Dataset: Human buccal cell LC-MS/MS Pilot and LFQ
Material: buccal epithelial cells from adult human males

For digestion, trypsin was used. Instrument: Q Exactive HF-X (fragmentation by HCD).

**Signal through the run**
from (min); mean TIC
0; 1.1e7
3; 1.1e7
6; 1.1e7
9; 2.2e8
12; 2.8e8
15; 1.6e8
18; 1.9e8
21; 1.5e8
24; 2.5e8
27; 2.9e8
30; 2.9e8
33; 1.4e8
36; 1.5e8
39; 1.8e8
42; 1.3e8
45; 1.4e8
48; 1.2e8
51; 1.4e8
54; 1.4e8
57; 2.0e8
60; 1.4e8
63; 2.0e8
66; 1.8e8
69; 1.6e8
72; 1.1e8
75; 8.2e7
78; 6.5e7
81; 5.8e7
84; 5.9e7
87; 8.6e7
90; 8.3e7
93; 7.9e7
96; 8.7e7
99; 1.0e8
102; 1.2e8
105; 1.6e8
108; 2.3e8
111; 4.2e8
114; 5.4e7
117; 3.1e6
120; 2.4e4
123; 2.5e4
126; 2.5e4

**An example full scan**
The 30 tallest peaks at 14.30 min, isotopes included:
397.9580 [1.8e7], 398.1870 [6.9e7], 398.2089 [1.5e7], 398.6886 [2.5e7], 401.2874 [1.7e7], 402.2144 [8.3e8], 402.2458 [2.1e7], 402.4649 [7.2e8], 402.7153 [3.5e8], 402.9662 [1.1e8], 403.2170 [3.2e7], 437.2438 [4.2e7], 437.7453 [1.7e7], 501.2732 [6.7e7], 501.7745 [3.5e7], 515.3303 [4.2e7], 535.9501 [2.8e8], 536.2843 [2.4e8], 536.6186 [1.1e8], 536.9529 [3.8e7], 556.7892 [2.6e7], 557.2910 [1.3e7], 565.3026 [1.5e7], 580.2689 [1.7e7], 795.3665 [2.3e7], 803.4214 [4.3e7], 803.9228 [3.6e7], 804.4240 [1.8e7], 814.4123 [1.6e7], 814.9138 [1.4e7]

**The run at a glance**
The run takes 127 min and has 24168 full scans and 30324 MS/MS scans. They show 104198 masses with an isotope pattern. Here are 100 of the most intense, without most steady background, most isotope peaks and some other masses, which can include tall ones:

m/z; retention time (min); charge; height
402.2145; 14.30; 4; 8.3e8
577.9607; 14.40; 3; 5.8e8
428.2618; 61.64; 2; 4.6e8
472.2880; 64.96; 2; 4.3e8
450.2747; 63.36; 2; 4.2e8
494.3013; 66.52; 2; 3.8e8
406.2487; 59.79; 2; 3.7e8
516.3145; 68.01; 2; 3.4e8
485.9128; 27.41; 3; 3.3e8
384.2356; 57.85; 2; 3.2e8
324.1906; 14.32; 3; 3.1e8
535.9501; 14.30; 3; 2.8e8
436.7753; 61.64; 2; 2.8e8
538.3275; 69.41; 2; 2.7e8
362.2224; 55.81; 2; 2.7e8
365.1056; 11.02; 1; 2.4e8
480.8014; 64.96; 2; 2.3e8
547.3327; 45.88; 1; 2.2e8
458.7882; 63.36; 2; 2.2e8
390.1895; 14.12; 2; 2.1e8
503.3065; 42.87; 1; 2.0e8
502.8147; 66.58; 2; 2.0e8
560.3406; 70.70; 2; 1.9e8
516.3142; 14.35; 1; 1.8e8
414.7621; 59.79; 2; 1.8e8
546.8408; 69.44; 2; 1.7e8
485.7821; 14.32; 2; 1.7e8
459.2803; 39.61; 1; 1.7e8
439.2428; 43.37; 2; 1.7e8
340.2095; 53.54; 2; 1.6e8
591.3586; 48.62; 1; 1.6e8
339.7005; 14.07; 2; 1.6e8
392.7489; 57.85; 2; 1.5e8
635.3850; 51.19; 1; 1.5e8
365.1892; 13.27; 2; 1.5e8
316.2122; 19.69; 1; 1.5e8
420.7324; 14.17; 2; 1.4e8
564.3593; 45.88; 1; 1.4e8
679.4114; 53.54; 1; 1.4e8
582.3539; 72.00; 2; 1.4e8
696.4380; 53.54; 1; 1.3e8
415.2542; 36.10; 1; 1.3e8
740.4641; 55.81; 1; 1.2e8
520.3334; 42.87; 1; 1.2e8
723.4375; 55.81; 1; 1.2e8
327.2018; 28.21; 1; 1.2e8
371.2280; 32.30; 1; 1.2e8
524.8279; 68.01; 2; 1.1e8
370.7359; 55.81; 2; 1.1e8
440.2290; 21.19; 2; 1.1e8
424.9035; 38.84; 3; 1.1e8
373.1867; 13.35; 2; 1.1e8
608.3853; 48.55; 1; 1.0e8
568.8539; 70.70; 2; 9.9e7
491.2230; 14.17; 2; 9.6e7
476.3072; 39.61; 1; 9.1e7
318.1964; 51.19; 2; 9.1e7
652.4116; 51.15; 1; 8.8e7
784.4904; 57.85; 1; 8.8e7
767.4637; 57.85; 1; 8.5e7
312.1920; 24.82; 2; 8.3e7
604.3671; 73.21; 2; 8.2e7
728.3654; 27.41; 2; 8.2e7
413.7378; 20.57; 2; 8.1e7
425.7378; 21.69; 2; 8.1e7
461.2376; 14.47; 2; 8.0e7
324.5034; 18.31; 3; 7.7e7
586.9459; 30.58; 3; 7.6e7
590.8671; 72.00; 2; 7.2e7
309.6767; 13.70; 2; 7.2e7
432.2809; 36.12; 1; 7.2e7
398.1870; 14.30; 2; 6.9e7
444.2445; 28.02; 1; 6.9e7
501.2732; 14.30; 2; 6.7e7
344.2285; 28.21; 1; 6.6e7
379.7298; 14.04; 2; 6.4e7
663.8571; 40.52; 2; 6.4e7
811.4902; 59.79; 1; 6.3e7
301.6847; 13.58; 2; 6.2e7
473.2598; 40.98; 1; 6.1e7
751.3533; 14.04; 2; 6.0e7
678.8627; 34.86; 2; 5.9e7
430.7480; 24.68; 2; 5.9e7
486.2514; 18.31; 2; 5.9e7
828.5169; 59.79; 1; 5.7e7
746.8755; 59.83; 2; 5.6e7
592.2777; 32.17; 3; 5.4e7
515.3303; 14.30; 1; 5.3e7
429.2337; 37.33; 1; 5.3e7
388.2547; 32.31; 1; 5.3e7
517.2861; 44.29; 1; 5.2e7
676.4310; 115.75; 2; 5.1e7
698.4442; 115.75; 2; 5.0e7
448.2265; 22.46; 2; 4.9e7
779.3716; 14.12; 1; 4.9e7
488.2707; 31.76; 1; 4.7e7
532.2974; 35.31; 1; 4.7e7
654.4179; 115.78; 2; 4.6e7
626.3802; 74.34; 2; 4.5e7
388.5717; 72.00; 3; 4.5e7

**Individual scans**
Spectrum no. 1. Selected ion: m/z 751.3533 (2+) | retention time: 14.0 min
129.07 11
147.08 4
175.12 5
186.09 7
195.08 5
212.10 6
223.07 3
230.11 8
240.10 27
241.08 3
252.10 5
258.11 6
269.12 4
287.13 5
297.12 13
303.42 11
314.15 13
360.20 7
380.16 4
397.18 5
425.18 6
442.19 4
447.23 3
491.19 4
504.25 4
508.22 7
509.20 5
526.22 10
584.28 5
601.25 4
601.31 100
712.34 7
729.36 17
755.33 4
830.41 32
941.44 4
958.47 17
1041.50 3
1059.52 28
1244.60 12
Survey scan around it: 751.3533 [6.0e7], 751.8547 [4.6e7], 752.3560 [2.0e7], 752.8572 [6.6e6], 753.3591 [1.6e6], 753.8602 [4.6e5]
Peak assignments: y1 +R (175.12); y3 +GQ (360.20); y4 +S (447.23); y5 +G (504.25); y6 +P (601.31); y7 +Q (729.36); y8 +T (830.41); y9 +Q (958.47); y10 +T (1059.52); y12 +GQ (1244.60); b2 +EQ (258.11); y6-NH3 (584.28); y7-NH3 (712.34); y9-NH3 (941.44); y10-H2O (1041.50); b2-H2O (240.10); b2-NH3 (241.08); b3-H2O (297.12); b4-H2O (425.18); b5-H2O (526.22); b7-H2O (755.33); a2 (230.11); a3 (287.13); int(QG) (186.09); int(QGQ) (314.15)
Shortlist:
* EQGQTQTQPGSGQR (prob. 99%)
Protein: Cornulin (CRNN, Q9UBG3)

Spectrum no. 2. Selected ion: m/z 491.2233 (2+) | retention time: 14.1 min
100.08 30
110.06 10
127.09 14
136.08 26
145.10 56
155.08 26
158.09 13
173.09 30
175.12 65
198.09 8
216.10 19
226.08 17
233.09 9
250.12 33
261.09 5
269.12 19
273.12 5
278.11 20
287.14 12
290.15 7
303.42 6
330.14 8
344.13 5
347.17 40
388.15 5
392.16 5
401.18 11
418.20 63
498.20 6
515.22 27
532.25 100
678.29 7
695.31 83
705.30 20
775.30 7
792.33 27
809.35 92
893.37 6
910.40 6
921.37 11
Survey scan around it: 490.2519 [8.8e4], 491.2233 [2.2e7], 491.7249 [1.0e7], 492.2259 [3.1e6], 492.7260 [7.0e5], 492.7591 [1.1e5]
Peak assignments: y1 +R (175.12); y2 +D (290.15); y3 +G (347.17); y4 +A (418.20); y5 +N (532.25); y6 +Y (695.31); y7 +N (809.35); y8 +T (910.40); b2 +AT (173.09); b3 +N (287.14); y1-NH3 (158.09); y2-NH3 (273.12); y3-NH3 (330.14); y4-NH3 (401.18); y5-NH3 (515.22); y6-NH3 (678.29); y7-NH3 (792.33); y8-NH3 (893.37); b2-H2O (155.08); b3-H2O (269.12); a2 (145.10); int(TN-H2O) (198.09); int(TN) (216.10); int(NY-CO) (250.12); int(NY) (278.11); int(NYN) (392.16); imm Y (136.08)
Shortlist:
* ATNYNAGDR (prob. 99%)
Protein: Lysozyme C (LYZ, P61626)

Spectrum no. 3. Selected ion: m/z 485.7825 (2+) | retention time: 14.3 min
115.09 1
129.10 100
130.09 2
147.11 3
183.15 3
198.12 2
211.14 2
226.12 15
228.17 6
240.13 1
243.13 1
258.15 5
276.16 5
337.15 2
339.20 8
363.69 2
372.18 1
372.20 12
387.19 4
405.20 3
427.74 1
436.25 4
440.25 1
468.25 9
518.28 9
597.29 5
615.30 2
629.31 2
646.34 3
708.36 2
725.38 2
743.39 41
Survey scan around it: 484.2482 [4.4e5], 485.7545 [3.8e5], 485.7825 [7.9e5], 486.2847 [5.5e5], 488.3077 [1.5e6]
Peak assignments: y1 +K (147.11); y2 +E (276.16); y3 +E (405.20); y4 +L (518.28); y5 +Q (646.34); y6 +P (743.39); y6^2 (372.20); y7^2 +K (436.25); b2 +VK (228.17); y1-H2O (129.10); y1-NH3 (130.09); y2-H2O (258.15); y3-H2O (387.19); y5-NH3 (629.31); y6-H2O (725.38); y6-NH3^2 (363.69); y7-NH3^2 (427.74); b2-NH3 (211.14); b6-H2O^2 (339.20); int(PQ-CO) (198.12); int(PQ) (226.12); int(LE) (243.13); int(LEE) (372.18); int(PQLE) (468.25); int(PQLEE) (597.29)
Shortlist:
* VKPQLEEK (prob. 99%)
Protein: Cystatin-A (CSTA, P01040)

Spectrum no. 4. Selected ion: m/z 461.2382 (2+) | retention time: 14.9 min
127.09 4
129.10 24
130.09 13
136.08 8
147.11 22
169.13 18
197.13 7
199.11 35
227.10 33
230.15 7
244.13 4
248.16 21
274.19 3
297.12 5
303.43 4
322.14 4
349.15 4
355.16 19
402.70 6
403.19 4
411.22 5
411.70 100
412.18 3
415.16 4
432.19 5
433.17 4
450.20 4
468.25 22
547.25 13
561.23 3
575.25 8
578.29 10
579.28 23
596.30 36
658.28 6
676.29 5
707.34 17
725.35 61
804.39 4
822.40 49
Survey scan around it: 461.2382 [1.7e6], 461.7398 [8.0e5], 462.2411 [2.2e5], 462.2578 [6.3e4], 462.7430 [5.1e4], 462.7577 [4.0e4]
Peak assignments: y1 +K (147.11); y2 +T (248.16); y3 +Y (411.22); y4 +G (468.25); y5 +Q (596.30); y6 +E (725.35); y7 +P (822.40); y7^2 (411.70); b2 +VP (197.13); y1-H2O (129.10); y1-NH3 (130.09); y2-H2O (230.15); y5-H2O (578.29); y5-NH3 (579.28); y6-H2O (707.34); y7-H2O (804.39); y7-H2O^2 (402.70); y7-NH3^2 (403.19); a2 (169.13); int(PE-CO) (199.11); int(PE) (227.10); int(GYT) (322.14); int(QGY) (349.15); int(PEQ) (355.16); int(PEQG) (412.18); int(QGYT) (450.20); int(PEQGY) (575.25); int(PEQGYT) (676.29); imm Y (136.08)
Shortlist:
* VPEQGYTK (prob. 99%)
Protein: Small proline-rich protein 3 (SPRR3, Q9UBC9)

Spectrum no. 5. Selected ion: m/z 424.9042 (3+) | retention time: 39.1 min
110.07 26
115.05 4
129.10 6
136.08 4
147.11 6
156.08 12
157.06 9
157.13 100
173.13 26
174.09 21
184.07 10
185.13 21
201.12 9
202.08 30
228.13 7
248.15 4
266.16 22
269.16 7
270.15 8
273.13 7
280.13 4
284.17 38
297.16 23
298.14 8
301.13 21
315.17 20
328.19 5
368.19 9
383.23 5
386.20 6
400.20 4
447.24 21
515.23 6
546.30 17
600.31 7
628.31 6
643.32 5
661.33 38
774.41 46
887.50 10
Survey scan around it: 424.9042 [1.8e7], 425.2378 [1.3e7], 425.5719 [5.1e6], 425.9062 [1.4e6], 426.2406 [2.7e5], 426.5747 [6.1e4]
Peak assignments: y1 +K (147.11); y2 +H (284.17); y3 +Y (447.24); y4 +V (546.30); y5 +D (661.33); y6 +I (774.41); y7 +I (887.50); b2 +AL (185.13); b4 +NS (386.20); y1-H2O (129.10); y2-H2O (266.16); y5-H2O (643.32); b4-H2O (368.19); a2 (157.13); int(SI-CO) (173.13); int(NS-CO) (174.09); int(NS-H2O) (184.07); int(SI) (201.12); int(NS) (202.08); int(LN) (228.13); int(YH-CO) (273.13); int(LNS-H2O) (297.16); int(YH) (301.13); int(LNS) (315.17); int(IDV) (328.19); int(VYH) (400.20); int(DVYH) (515.23); imm H (110.07); imm Y (136.08)
Shortlist:
* ALNSIIDVYHK (prob. 99%)
Protein: Protein S100-A8 (S100A8, P05109)

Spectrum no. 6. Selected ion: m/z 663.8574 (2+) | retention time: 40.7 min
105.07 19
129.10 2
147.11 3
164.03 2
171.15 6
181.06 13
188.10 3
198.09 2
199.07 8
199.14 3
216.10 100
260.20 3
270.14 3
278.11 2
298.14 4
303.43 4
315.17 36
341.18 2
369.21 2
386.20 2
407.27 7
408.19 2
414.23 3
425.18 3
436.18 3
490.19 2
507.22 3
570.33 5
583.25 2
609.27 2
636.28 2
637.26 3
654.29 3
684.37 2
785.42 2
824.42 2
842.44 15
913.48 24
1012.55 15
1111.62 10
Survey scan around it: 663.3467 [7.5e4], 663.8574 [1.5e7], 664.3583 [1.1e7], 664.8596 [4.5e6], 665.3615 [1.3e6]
Peak assignments: y1 +K (147.11); y2 +I (260.20); y3 +F (407.27); y4 +Y (570.33); y5 +N (684.37); y6 +T (785.42); y7 +G (842.44); y8 +A (913.48); y9 +V (1012.55); y10 +V (1111.62); b2 +SQ (216.10); b3 +V (315.17); b4 +V (414.23); y1-H2O (129.10); y7-H2O (824.42); b2-H2O (198.09); b2-NH3 (199.07); b3-NH3 (298.14); a2 (188.10); int(VV-CO) (171.15); int(VV) (199.14); int(NY) (278.11); int(NYF) (425.18); int(GTNY) (436.18)
Shortlist:
* SQVVAGTNYFIK (prob. 99%)
Protein: Cystatin-B (CSTB, P04080)

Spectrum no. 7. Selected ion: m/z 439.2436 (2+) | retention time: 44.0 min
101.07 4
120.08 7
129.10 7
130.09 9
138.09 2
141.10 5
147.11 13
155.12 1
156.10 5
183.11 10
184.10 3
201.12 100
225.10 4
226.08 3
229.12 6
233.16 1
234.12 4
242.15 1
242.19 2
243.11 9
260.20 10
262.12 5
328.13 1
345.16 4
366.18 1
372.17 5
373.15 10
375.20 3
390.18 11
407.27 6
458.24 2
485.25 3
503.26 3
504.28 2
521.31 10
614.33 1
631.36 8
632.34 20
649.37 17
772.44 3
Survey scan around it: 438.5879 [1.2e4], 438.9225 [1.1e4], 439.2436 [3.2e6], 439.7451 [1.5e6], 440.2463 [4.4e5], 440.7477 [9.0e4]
Peak assignments: y1 +K (147.11); y2 +L (260.20); y3 +F (407.27); y4 +N (521.31); y5 +Q (649.37); b2 +DL (229.12); y1-H2O (129.10); y1-NH3 (130.09); y2-H2O (242.19); y4-NH3 (504.28); y5-NH3 (632.34); a2 (201.12); int(NF-CO) (234.12); int(LQ) (242.15); int(QN) (243.11); int(NF) (262.12); int(NFL) (375.20); int(QNF) (390.18); int(LQNF) (503.26); imm Q (101.07); imm F (120.08)
Shortlist:
* DLQNFLK (prob. 99%)
Protein: Protein S100-A9 (S100A9, P06702)

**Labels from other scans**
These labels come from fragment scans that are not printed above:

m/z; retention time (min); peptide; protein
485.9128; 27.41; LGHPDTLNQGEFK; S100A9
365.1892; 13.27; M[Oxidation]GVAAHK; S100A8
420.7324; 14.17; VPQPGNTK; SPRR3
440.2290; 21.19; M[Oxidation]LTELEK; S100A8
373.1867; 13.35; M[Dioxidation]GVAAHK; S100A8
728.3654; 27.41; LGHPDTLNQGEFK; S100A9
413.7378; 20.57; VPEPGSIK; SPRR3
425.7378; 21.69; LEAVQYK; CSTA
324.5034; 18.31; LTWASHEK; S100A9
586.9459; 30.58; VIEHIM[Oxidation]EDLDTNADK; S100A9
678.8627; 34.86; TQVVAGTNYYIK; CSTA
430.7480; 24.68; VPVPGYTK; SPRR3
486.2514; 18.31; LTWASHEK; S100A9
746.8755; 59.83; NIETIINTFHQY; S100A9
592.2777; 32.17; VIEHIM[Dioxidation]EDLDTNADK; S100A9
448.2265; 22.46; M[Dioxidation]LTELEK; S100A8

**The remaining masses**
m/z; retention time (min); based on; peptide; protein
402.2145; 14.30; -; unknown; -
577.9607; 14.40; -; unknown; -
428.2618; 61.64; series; likely an ethoxylated polymer, one of a series 44.026 Da apart in neutral mass; -
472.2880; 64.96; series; likely an ethoxylated polymer, one of a series 44.026 Da apart in neutral mass; -
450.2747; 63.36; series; likely an ethoxylated polymer, one of a series 44.026 Da apart in neutral mass; -
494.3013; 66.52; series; likely an ethoxylated polymer, one of a series 44.026 Da apart in neutral mass; -
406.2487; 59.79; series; likely an ethoxylated polymer, one of a series 44.026 Da apart in neutral mass; -
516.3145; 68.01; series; likely an ethoxylated polymer, one of a series 44.026 Da apart in neutral mass; -
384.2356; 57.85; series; likely an ethoxylated polymer, one of a series 44.026 Da apart in neutral mass; -
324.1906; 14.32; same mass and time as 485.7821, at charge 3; VKPQLEEK; CSTA
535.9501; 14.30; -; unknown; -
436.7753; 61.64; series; likely an ethoxylated polymer, one of a series 44.026 Da apart in neutral mass; -
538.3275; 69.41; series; likely an ethoxylated polymer, one of a series 44.026 Da apart in neutral mass; -
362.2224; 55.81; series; likely an ethoxylated polymer, one of a series 44.026 Da apart in neutral mass; -
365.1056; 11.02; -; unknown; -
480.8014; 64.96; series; likely an ethoxylated polymer, one of a series 44.026 Da apart in neutral mass; -
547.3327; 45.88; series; likely an ethoxylated polymer, one of a series 44.026 Da apart in neutral mass; -
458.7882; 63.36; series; likely an ethoxylated polymer, one of a series 44.026 Da apart in neutral mass; -
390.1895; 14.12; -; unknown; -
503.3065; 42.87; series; likely an ethoxylated polymer, one of a series 44.026 Da apart in neutral mass; -
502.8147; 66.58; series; likely an ethoxylated polymer, one of a series 44.026 Da apart in neutral mass; -
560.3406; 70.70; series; likely an ethoxylated polymer, one of a series 44.026 Da apart in neutral mass; -
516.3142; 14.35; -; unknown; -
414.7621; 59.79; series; likely an ethoxylated polymer, one of a series 44.026 Da apart in neutral mass; -
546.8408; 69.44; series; likely an ethoxylated polymer, one of a series 44.026 Da apart in neutral mass; -
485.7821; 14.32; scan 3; VKPQLEEK; CSTA
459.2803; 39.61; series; likely an ethoxylated polymer, one of a series 44.026 Da apart in neutral mass; -
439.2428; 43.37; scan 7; DLQNFLK; S100A9
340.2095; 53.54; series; likely an ethoxylated polymer, one of a series 44.026 Da apart in neutral mass; -
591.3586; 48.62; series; likely an ethoxylated polymer, one of a series 44.026 Da apart in neutral mass; -
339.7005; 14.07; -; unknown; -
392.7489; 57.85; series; likely an ethoxylated polymer, one of a series 44.026 Da apart in neutral mass; -
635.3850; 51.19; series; likely an ethoxylated polymer, one of a series 44.026 Da apart in neutral mass; -
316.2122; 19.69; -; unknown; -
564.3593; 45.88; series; likely an ethoxylated polymer, one of a series 44.026 Da apart in neutral mass; -
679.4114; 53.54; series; likely an ethoxylated polymer, one of a series 44.026 Da apart in neutral mass; -
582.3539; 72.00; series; likely an ethoxylated polymer, one of a series 44.026 Da apart in neutral mass; -
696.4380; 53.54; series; likely an ethoxylated polymer, one of a series 44.026 Da apart in neutral mass; -
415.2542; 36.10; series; likely an ethoxylated polymer, one of a series 44.026 Da apart in neutral mass; -
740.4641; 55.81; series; likely an ethoxylated polymer, one of a series 44.026 Da apart in neutral mass; -
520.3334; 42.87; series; likely an ethoxylated polymer, one of a series 44.026 Da apart in neutral mass; -
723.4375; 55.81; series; likely an ethoxylated polymer, one of a series 44.026 Da apart in neutral mass; -
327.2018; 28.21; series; likely an ethoxylated polymer, one of a series 44.026 Da apart in neutral mass; -
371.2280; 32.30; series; likely an ethoxylated polymer, one of a series 44.026 Da apart in neutral mass; -
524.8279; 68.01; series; likely an ethoxylated polymer, one of a series 44.026 Da apart in neutral mass; -
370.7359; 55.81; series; likely an ethoxylated polymer, one of a series 44.026 Da apart in neutral mass; -
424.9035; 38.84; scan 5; ALNSIIDVYHK; S100A8
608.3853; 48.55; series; likely an ethoxylated polymer, one of a series 44.026 Da apart in neutral mass; -
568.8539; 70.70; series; likely an ethoxylated polymer, one of a series 44.026 Da apart in neutral mass; -
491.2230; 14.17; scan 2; ATNYNAGDR; LYZ
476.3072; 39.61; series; likely an ethoxylated polymer, one of a series 44.026 Da apart in neutral mass; -
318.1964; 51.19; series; likely an ethoxylated polymer, one of a series 44.026 Da apart in neutral mass; -
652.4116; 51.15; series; likely an ethoxylated polymer, one of a series 44.026 Da apart in neutral mass; -
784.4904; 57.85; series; likely an ethoxylated polymer, one of a series 44.026 Da apart in neutral mass; -
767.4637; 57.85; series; likely an ethoxylated polymer, one of a series 44.026 Da apart in neutral mass; -
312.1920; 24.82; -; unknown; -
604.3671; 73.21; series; likely an ethoxylated polymer, one of a series 44.026 Da apart in neutral mass; -
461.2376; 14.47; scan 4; VPEQGYTK; SPRR3
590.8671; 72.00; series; likely an ethoxylated polymer, one of a series 44.026 Da apart in neutral mass; -
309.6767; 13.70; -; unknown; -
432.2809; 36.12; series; likely an ethoxylated polymer, one of a series 44.026 Da apart in neutral mass; -
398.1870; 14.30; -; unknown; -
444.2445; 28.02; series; likely an ethoxylated polymer, one of a series 44.026 Da apart in neutral mass; -
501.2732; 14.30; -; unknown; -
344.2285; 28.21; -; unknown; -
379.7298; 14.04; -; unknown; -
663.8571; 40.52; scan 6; SQVVAGTNYFIK; CSTB
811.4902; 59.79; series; likely an ethoxylated polymer, one of a series 44.026 Da apart in neutral mass; -
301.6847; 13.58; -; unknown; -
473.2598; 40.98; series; likely an ethoxylated polymer, one of a series 44.026 Da apart in neutral mass; -
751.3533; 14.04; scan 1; EQGQTQTQPGSGQR; CRNN
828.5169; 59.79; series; likely an ethoxylated polymer, one of a series 44.026 Da apart in neutral mass; -
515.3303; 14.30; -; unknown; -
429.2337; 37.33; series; likely an ethoxylated polymer, one of a series 44.026 Da apart in neutral mass; -
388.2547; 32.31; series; likely an ethoxylated polymer, one of a series 44.026 Da apart in neutral mass; -
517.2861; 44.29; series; likely an ethoxylated polymer, one of a series 44.026 Da apart in neutral mass; -
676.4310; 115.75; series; likely an ethoxylated polymer, one of a series 44.026 Da apart in neutral mass; -
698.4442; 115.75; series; likely an ethoxylated polymer, one of a series 44.026 Da apart in neutral mass; -
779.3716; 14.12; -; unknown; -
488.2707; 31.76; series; likely an ethoxylated polymer, one of a series 44.026 Da apart in neutral mass; -
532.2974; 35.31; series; likely an ethoxylated polymer, one of a series 44.026 Da apart in neutral mass; -
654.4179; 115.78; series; likely an ethoxylated polymer, one of a series 44.026 Da apart in neutral mass; -
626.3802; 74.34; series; likely an ethoxylated polymer, one of a series 44.026 Da apart in neutral mass; -
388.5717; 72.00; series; likely an ethoxylated polymer, one of a series 44.026 Da apart in neutral mass; -

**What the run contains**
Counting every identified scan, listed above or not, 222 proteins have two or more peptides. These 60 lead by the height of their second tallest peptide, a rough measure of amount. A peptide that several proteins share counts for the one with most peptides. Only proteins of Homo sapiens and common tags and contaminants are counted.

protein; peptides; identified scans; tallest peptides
Protein S100-A9 (S100A9, P06702); 18; 149; 3.3e8 1.7e8 7.7e7
Protein S100-A8 (S100A8, P05109); 15; 70; 1.5e8 1.1e8 1.1e8
Small proline-rich protein 3 (SPRR3, Q9UBC9); 18; 46; 1.4e8 8.1e7 8.0e7
Cystatin-A (CSTA, P01040); 13; 32; 1.7e8 8.1e7 5.9e7
Lysozyme C (LYZ, P61626); 7; 21; 9.6e7 4.3e7 3.2e7
Cystatin-B (CSTB, P04080); 16; 55; 6.4e7 3.7e7 2.7e7
Annexin A1 (ANXA1, P04083); 29; 56; 2.9e7 2.7e7 2.6e7
Trypsin (P00761, Sus scrofa), a common contaminant; 6; 18; 6.0e7 2.7e7 2.1e7
Heat shock protein beta-1 (HSPB1, P04792); 19; 38; 2.6e7 2.5e7 1.1e7
Keratin, type II cytoskeletal 1 (KRT1, P04264), a common contaminant; 33; 60; 3.5e7 2.0e7 1.8e7
14-3-3 protein sigma (SFN, P31947); 20; 27; 4.2e7 1.5e7 9.8e6
Keratin, type I cytoskeletal 10 (KRT10, P13645), a common contaminant; 24; 37; 1.6e7 1.4e7 7.9e6
Thioredoxin (TXN, P10599); 8; 13; 2.8e7 1.4e7 9.4e6
Histone H2B type 1-D (H2BC5, P58876) (or a close relative); 5; 7; 2.5e7 1.4e7 6.8e6
Albumin (ALB, P02768); 22; 35; 1.3e7 1.1e7 1.0e7
Cornulin (CRNN, Q9UBG3); 17; 24; 6.0e7 1.1e7 8.9e6
Calmodulin-like protein 3 (CALML3, P27482); 7; 12; 1.3e7 1.1e7 9.6e6
Histone H2A type 2-A (H2AC18, Q6FI13) (or a close relative); 4; 8; 1.8e7 1.1e7 5.0e6
Keratin, type I cytoskeletal 9 (KRT9, P35527), a common contaminant; 24; 40; 4.3e7 9.9e6 8.4e6
Alpha-amylase 1A (AMY1A, P0DUB6); 26; 44; 1.1e7 9.1e6 8.8e6
Suprabasin (SBSN, Q6UWP8); 17; 19; 9.4e6 8.0e6 6.1e6
Protein S100-A11 (S100A11, P31949); 5; 8; 8.9e6 7.8e6 4.9e6
Calmodulin-1 (CALM1, P0DP23); 7; 9; 7.6e6 7.0e6 4.0e6
Protein S100-A6 (S100A6, P06703); 3; 6; 3.6e7 6.1e6 1.9e5
Glutathione S-transferase class-mu 26 kDa isozyme (P08515, Schistosoma japonicum); 10; 10; 5.8e6 5.6e6 4.3e6
Actin, cytoplasmic 2 (ACTG1, P63261) (or a close relative); 14; 18; 7.0e6 5.5e6 5.1e6
Histone H4 (H4C1, P62805); 6; 10; 5.3e6 5.3e6 3.8e6
Fatty acid-binding protein 5 (FABP5, Q01469); 6; 8; 4.6e6 4.1e6 3.1e6
Involucrin (IVL, P07476); 22; 30; 1.0e7 3.9e6 3.5e6
Protein S100-A16 (S100A16, Q96FQ6); 4; 5; 1.1e7 3.8e6 3.0e6
14-3-3 protein zeta/delta (YWHAZ, P63104); 5; 7; 3.8e6 3.7e6 1.0e6
Pancreatic adenocarcinoma up-regulated factor (ZG16B, Q96DA0); 6; 7; 5.5e6 3.6e6 3.4e6
Keratin, type II cytoskeletal 2 epidermal (KRT2, P35908), a common contaminant; 16; 22; 5.4e6 3.2e6 3.2e6
Keratin, type I cytoskeletal 14 (KRT14, P02533), a common contaminant; 11; 13; 3.9e6 3.1e6 2.9e6
Annexin A2 (ANXA2, P07355); 17; 19; 2.9e6 2.5e6 2.1e6
Histone H1.5 (H1-5, P16401); 6; 6; 2.6e6 2.5e6 2.2e6
Histone H3.3 (H3-3A, P84243) (or a close relative); 4; 7; 1.5e7 2.3e6 1.7e6
Histone H1.4 (H1-4, P10412); 5; 5; 2.8e6 2.1e6 1.0e6
Dermcidin (DCD, P81605), a common contaminant; 2; 2; 3.3e6 2.1e6
Galectin-7 (LGALS7, P47929); 9; 14; 2.7e6 2.0e6 1.5e6
Keratin, type II cytoskeletal 5 (KRT5, P13647), a common contaminant; 14; 16; 2.5e6 1.8e6 1.7e6
Keratin, type I cytoskeletal 19 (KRT19, P08727); 13; 14; 5.3e6 1.8e6 1.7e6
Extracellular matrix protein 1 (ECM1, Q16610); 11; 12; 2.2e6 1.7e6 1.6e6
Protein-glutamine gamma-glutamyltransferase E (TGM3, Q08188); 13; 17; 1.7e6 1.6e6 1.3e6
Acyl-CoA-binding protein (DBI, P07108); 3; 4; 2.3e6 1.6e6 2.2e5
Alpha-crystallin B chain (CRYAB, P02511); 11; 12; 3.8e6 1.4e6 1.1e6
Interleukin-1 receptor antagonist protein (IL1RN, P18510); 6; 8; 1.4e6 1.4e6 1.3e6
Keratin, type I cytoskeletal 13 (KRT13, P13646), a common contaminant; 6; 6; 1.8e6 1.4e6 1.1e6
Isoform 2 of Tropomyosin alpha-4 chain (TPM4, P67936-2); 8; 8; 2.6e6 1.3e6 1.1e6
Hornerin (HRNR, Q86YZ3), a common contaminant; 6; 6; 2.6e6 1.3e6 1.2e6
Glutathione S-transferase P (GSTP1, P09211); 5; 6; 1.4e6 1.3e6 5.9e5
Protein S100-A14 (S100A14, Q9HCY8); 3; 4; 2.2e6 1.3e6 8.7e5
Submaxillary gland androgen-regulated protein 3B (SMR3B, P02814); 2; 7; 1.3e6 1.2e6
Zinc-alpha-2-glycoprotein (AZGP1, P25311); 4; 6; 2.1e6 1.2e6 4.6e5
Triosephosphate isomerase (TPI1, P60174); 5; 5; 7.0e6 1.2e6 7.8e5
Polymeric immunoglobulin receptor (PIGR, P01833); 4; 4; 2.5e6 1.2e6 7.7e5
Ubiquitin-ribosomal protein eL40 fusion protein (UBA52, P62987) (or a close relative); 3; 6; 2.8e6 1.1e6 2.1e5
Prolactin-inducible protein (PIP, P12273); 3; 5; 2.2e6 1.1e6 7.6e5
Cofilin-1 (CFL1, P23528); 5; 5; 1.4e6 1.0e6 6.0e5
SERPINE1 mRNA-binding protein 1 (SERBP1, Q8NC51); 4; 4; 1.3e6 1.0e6 2.0e5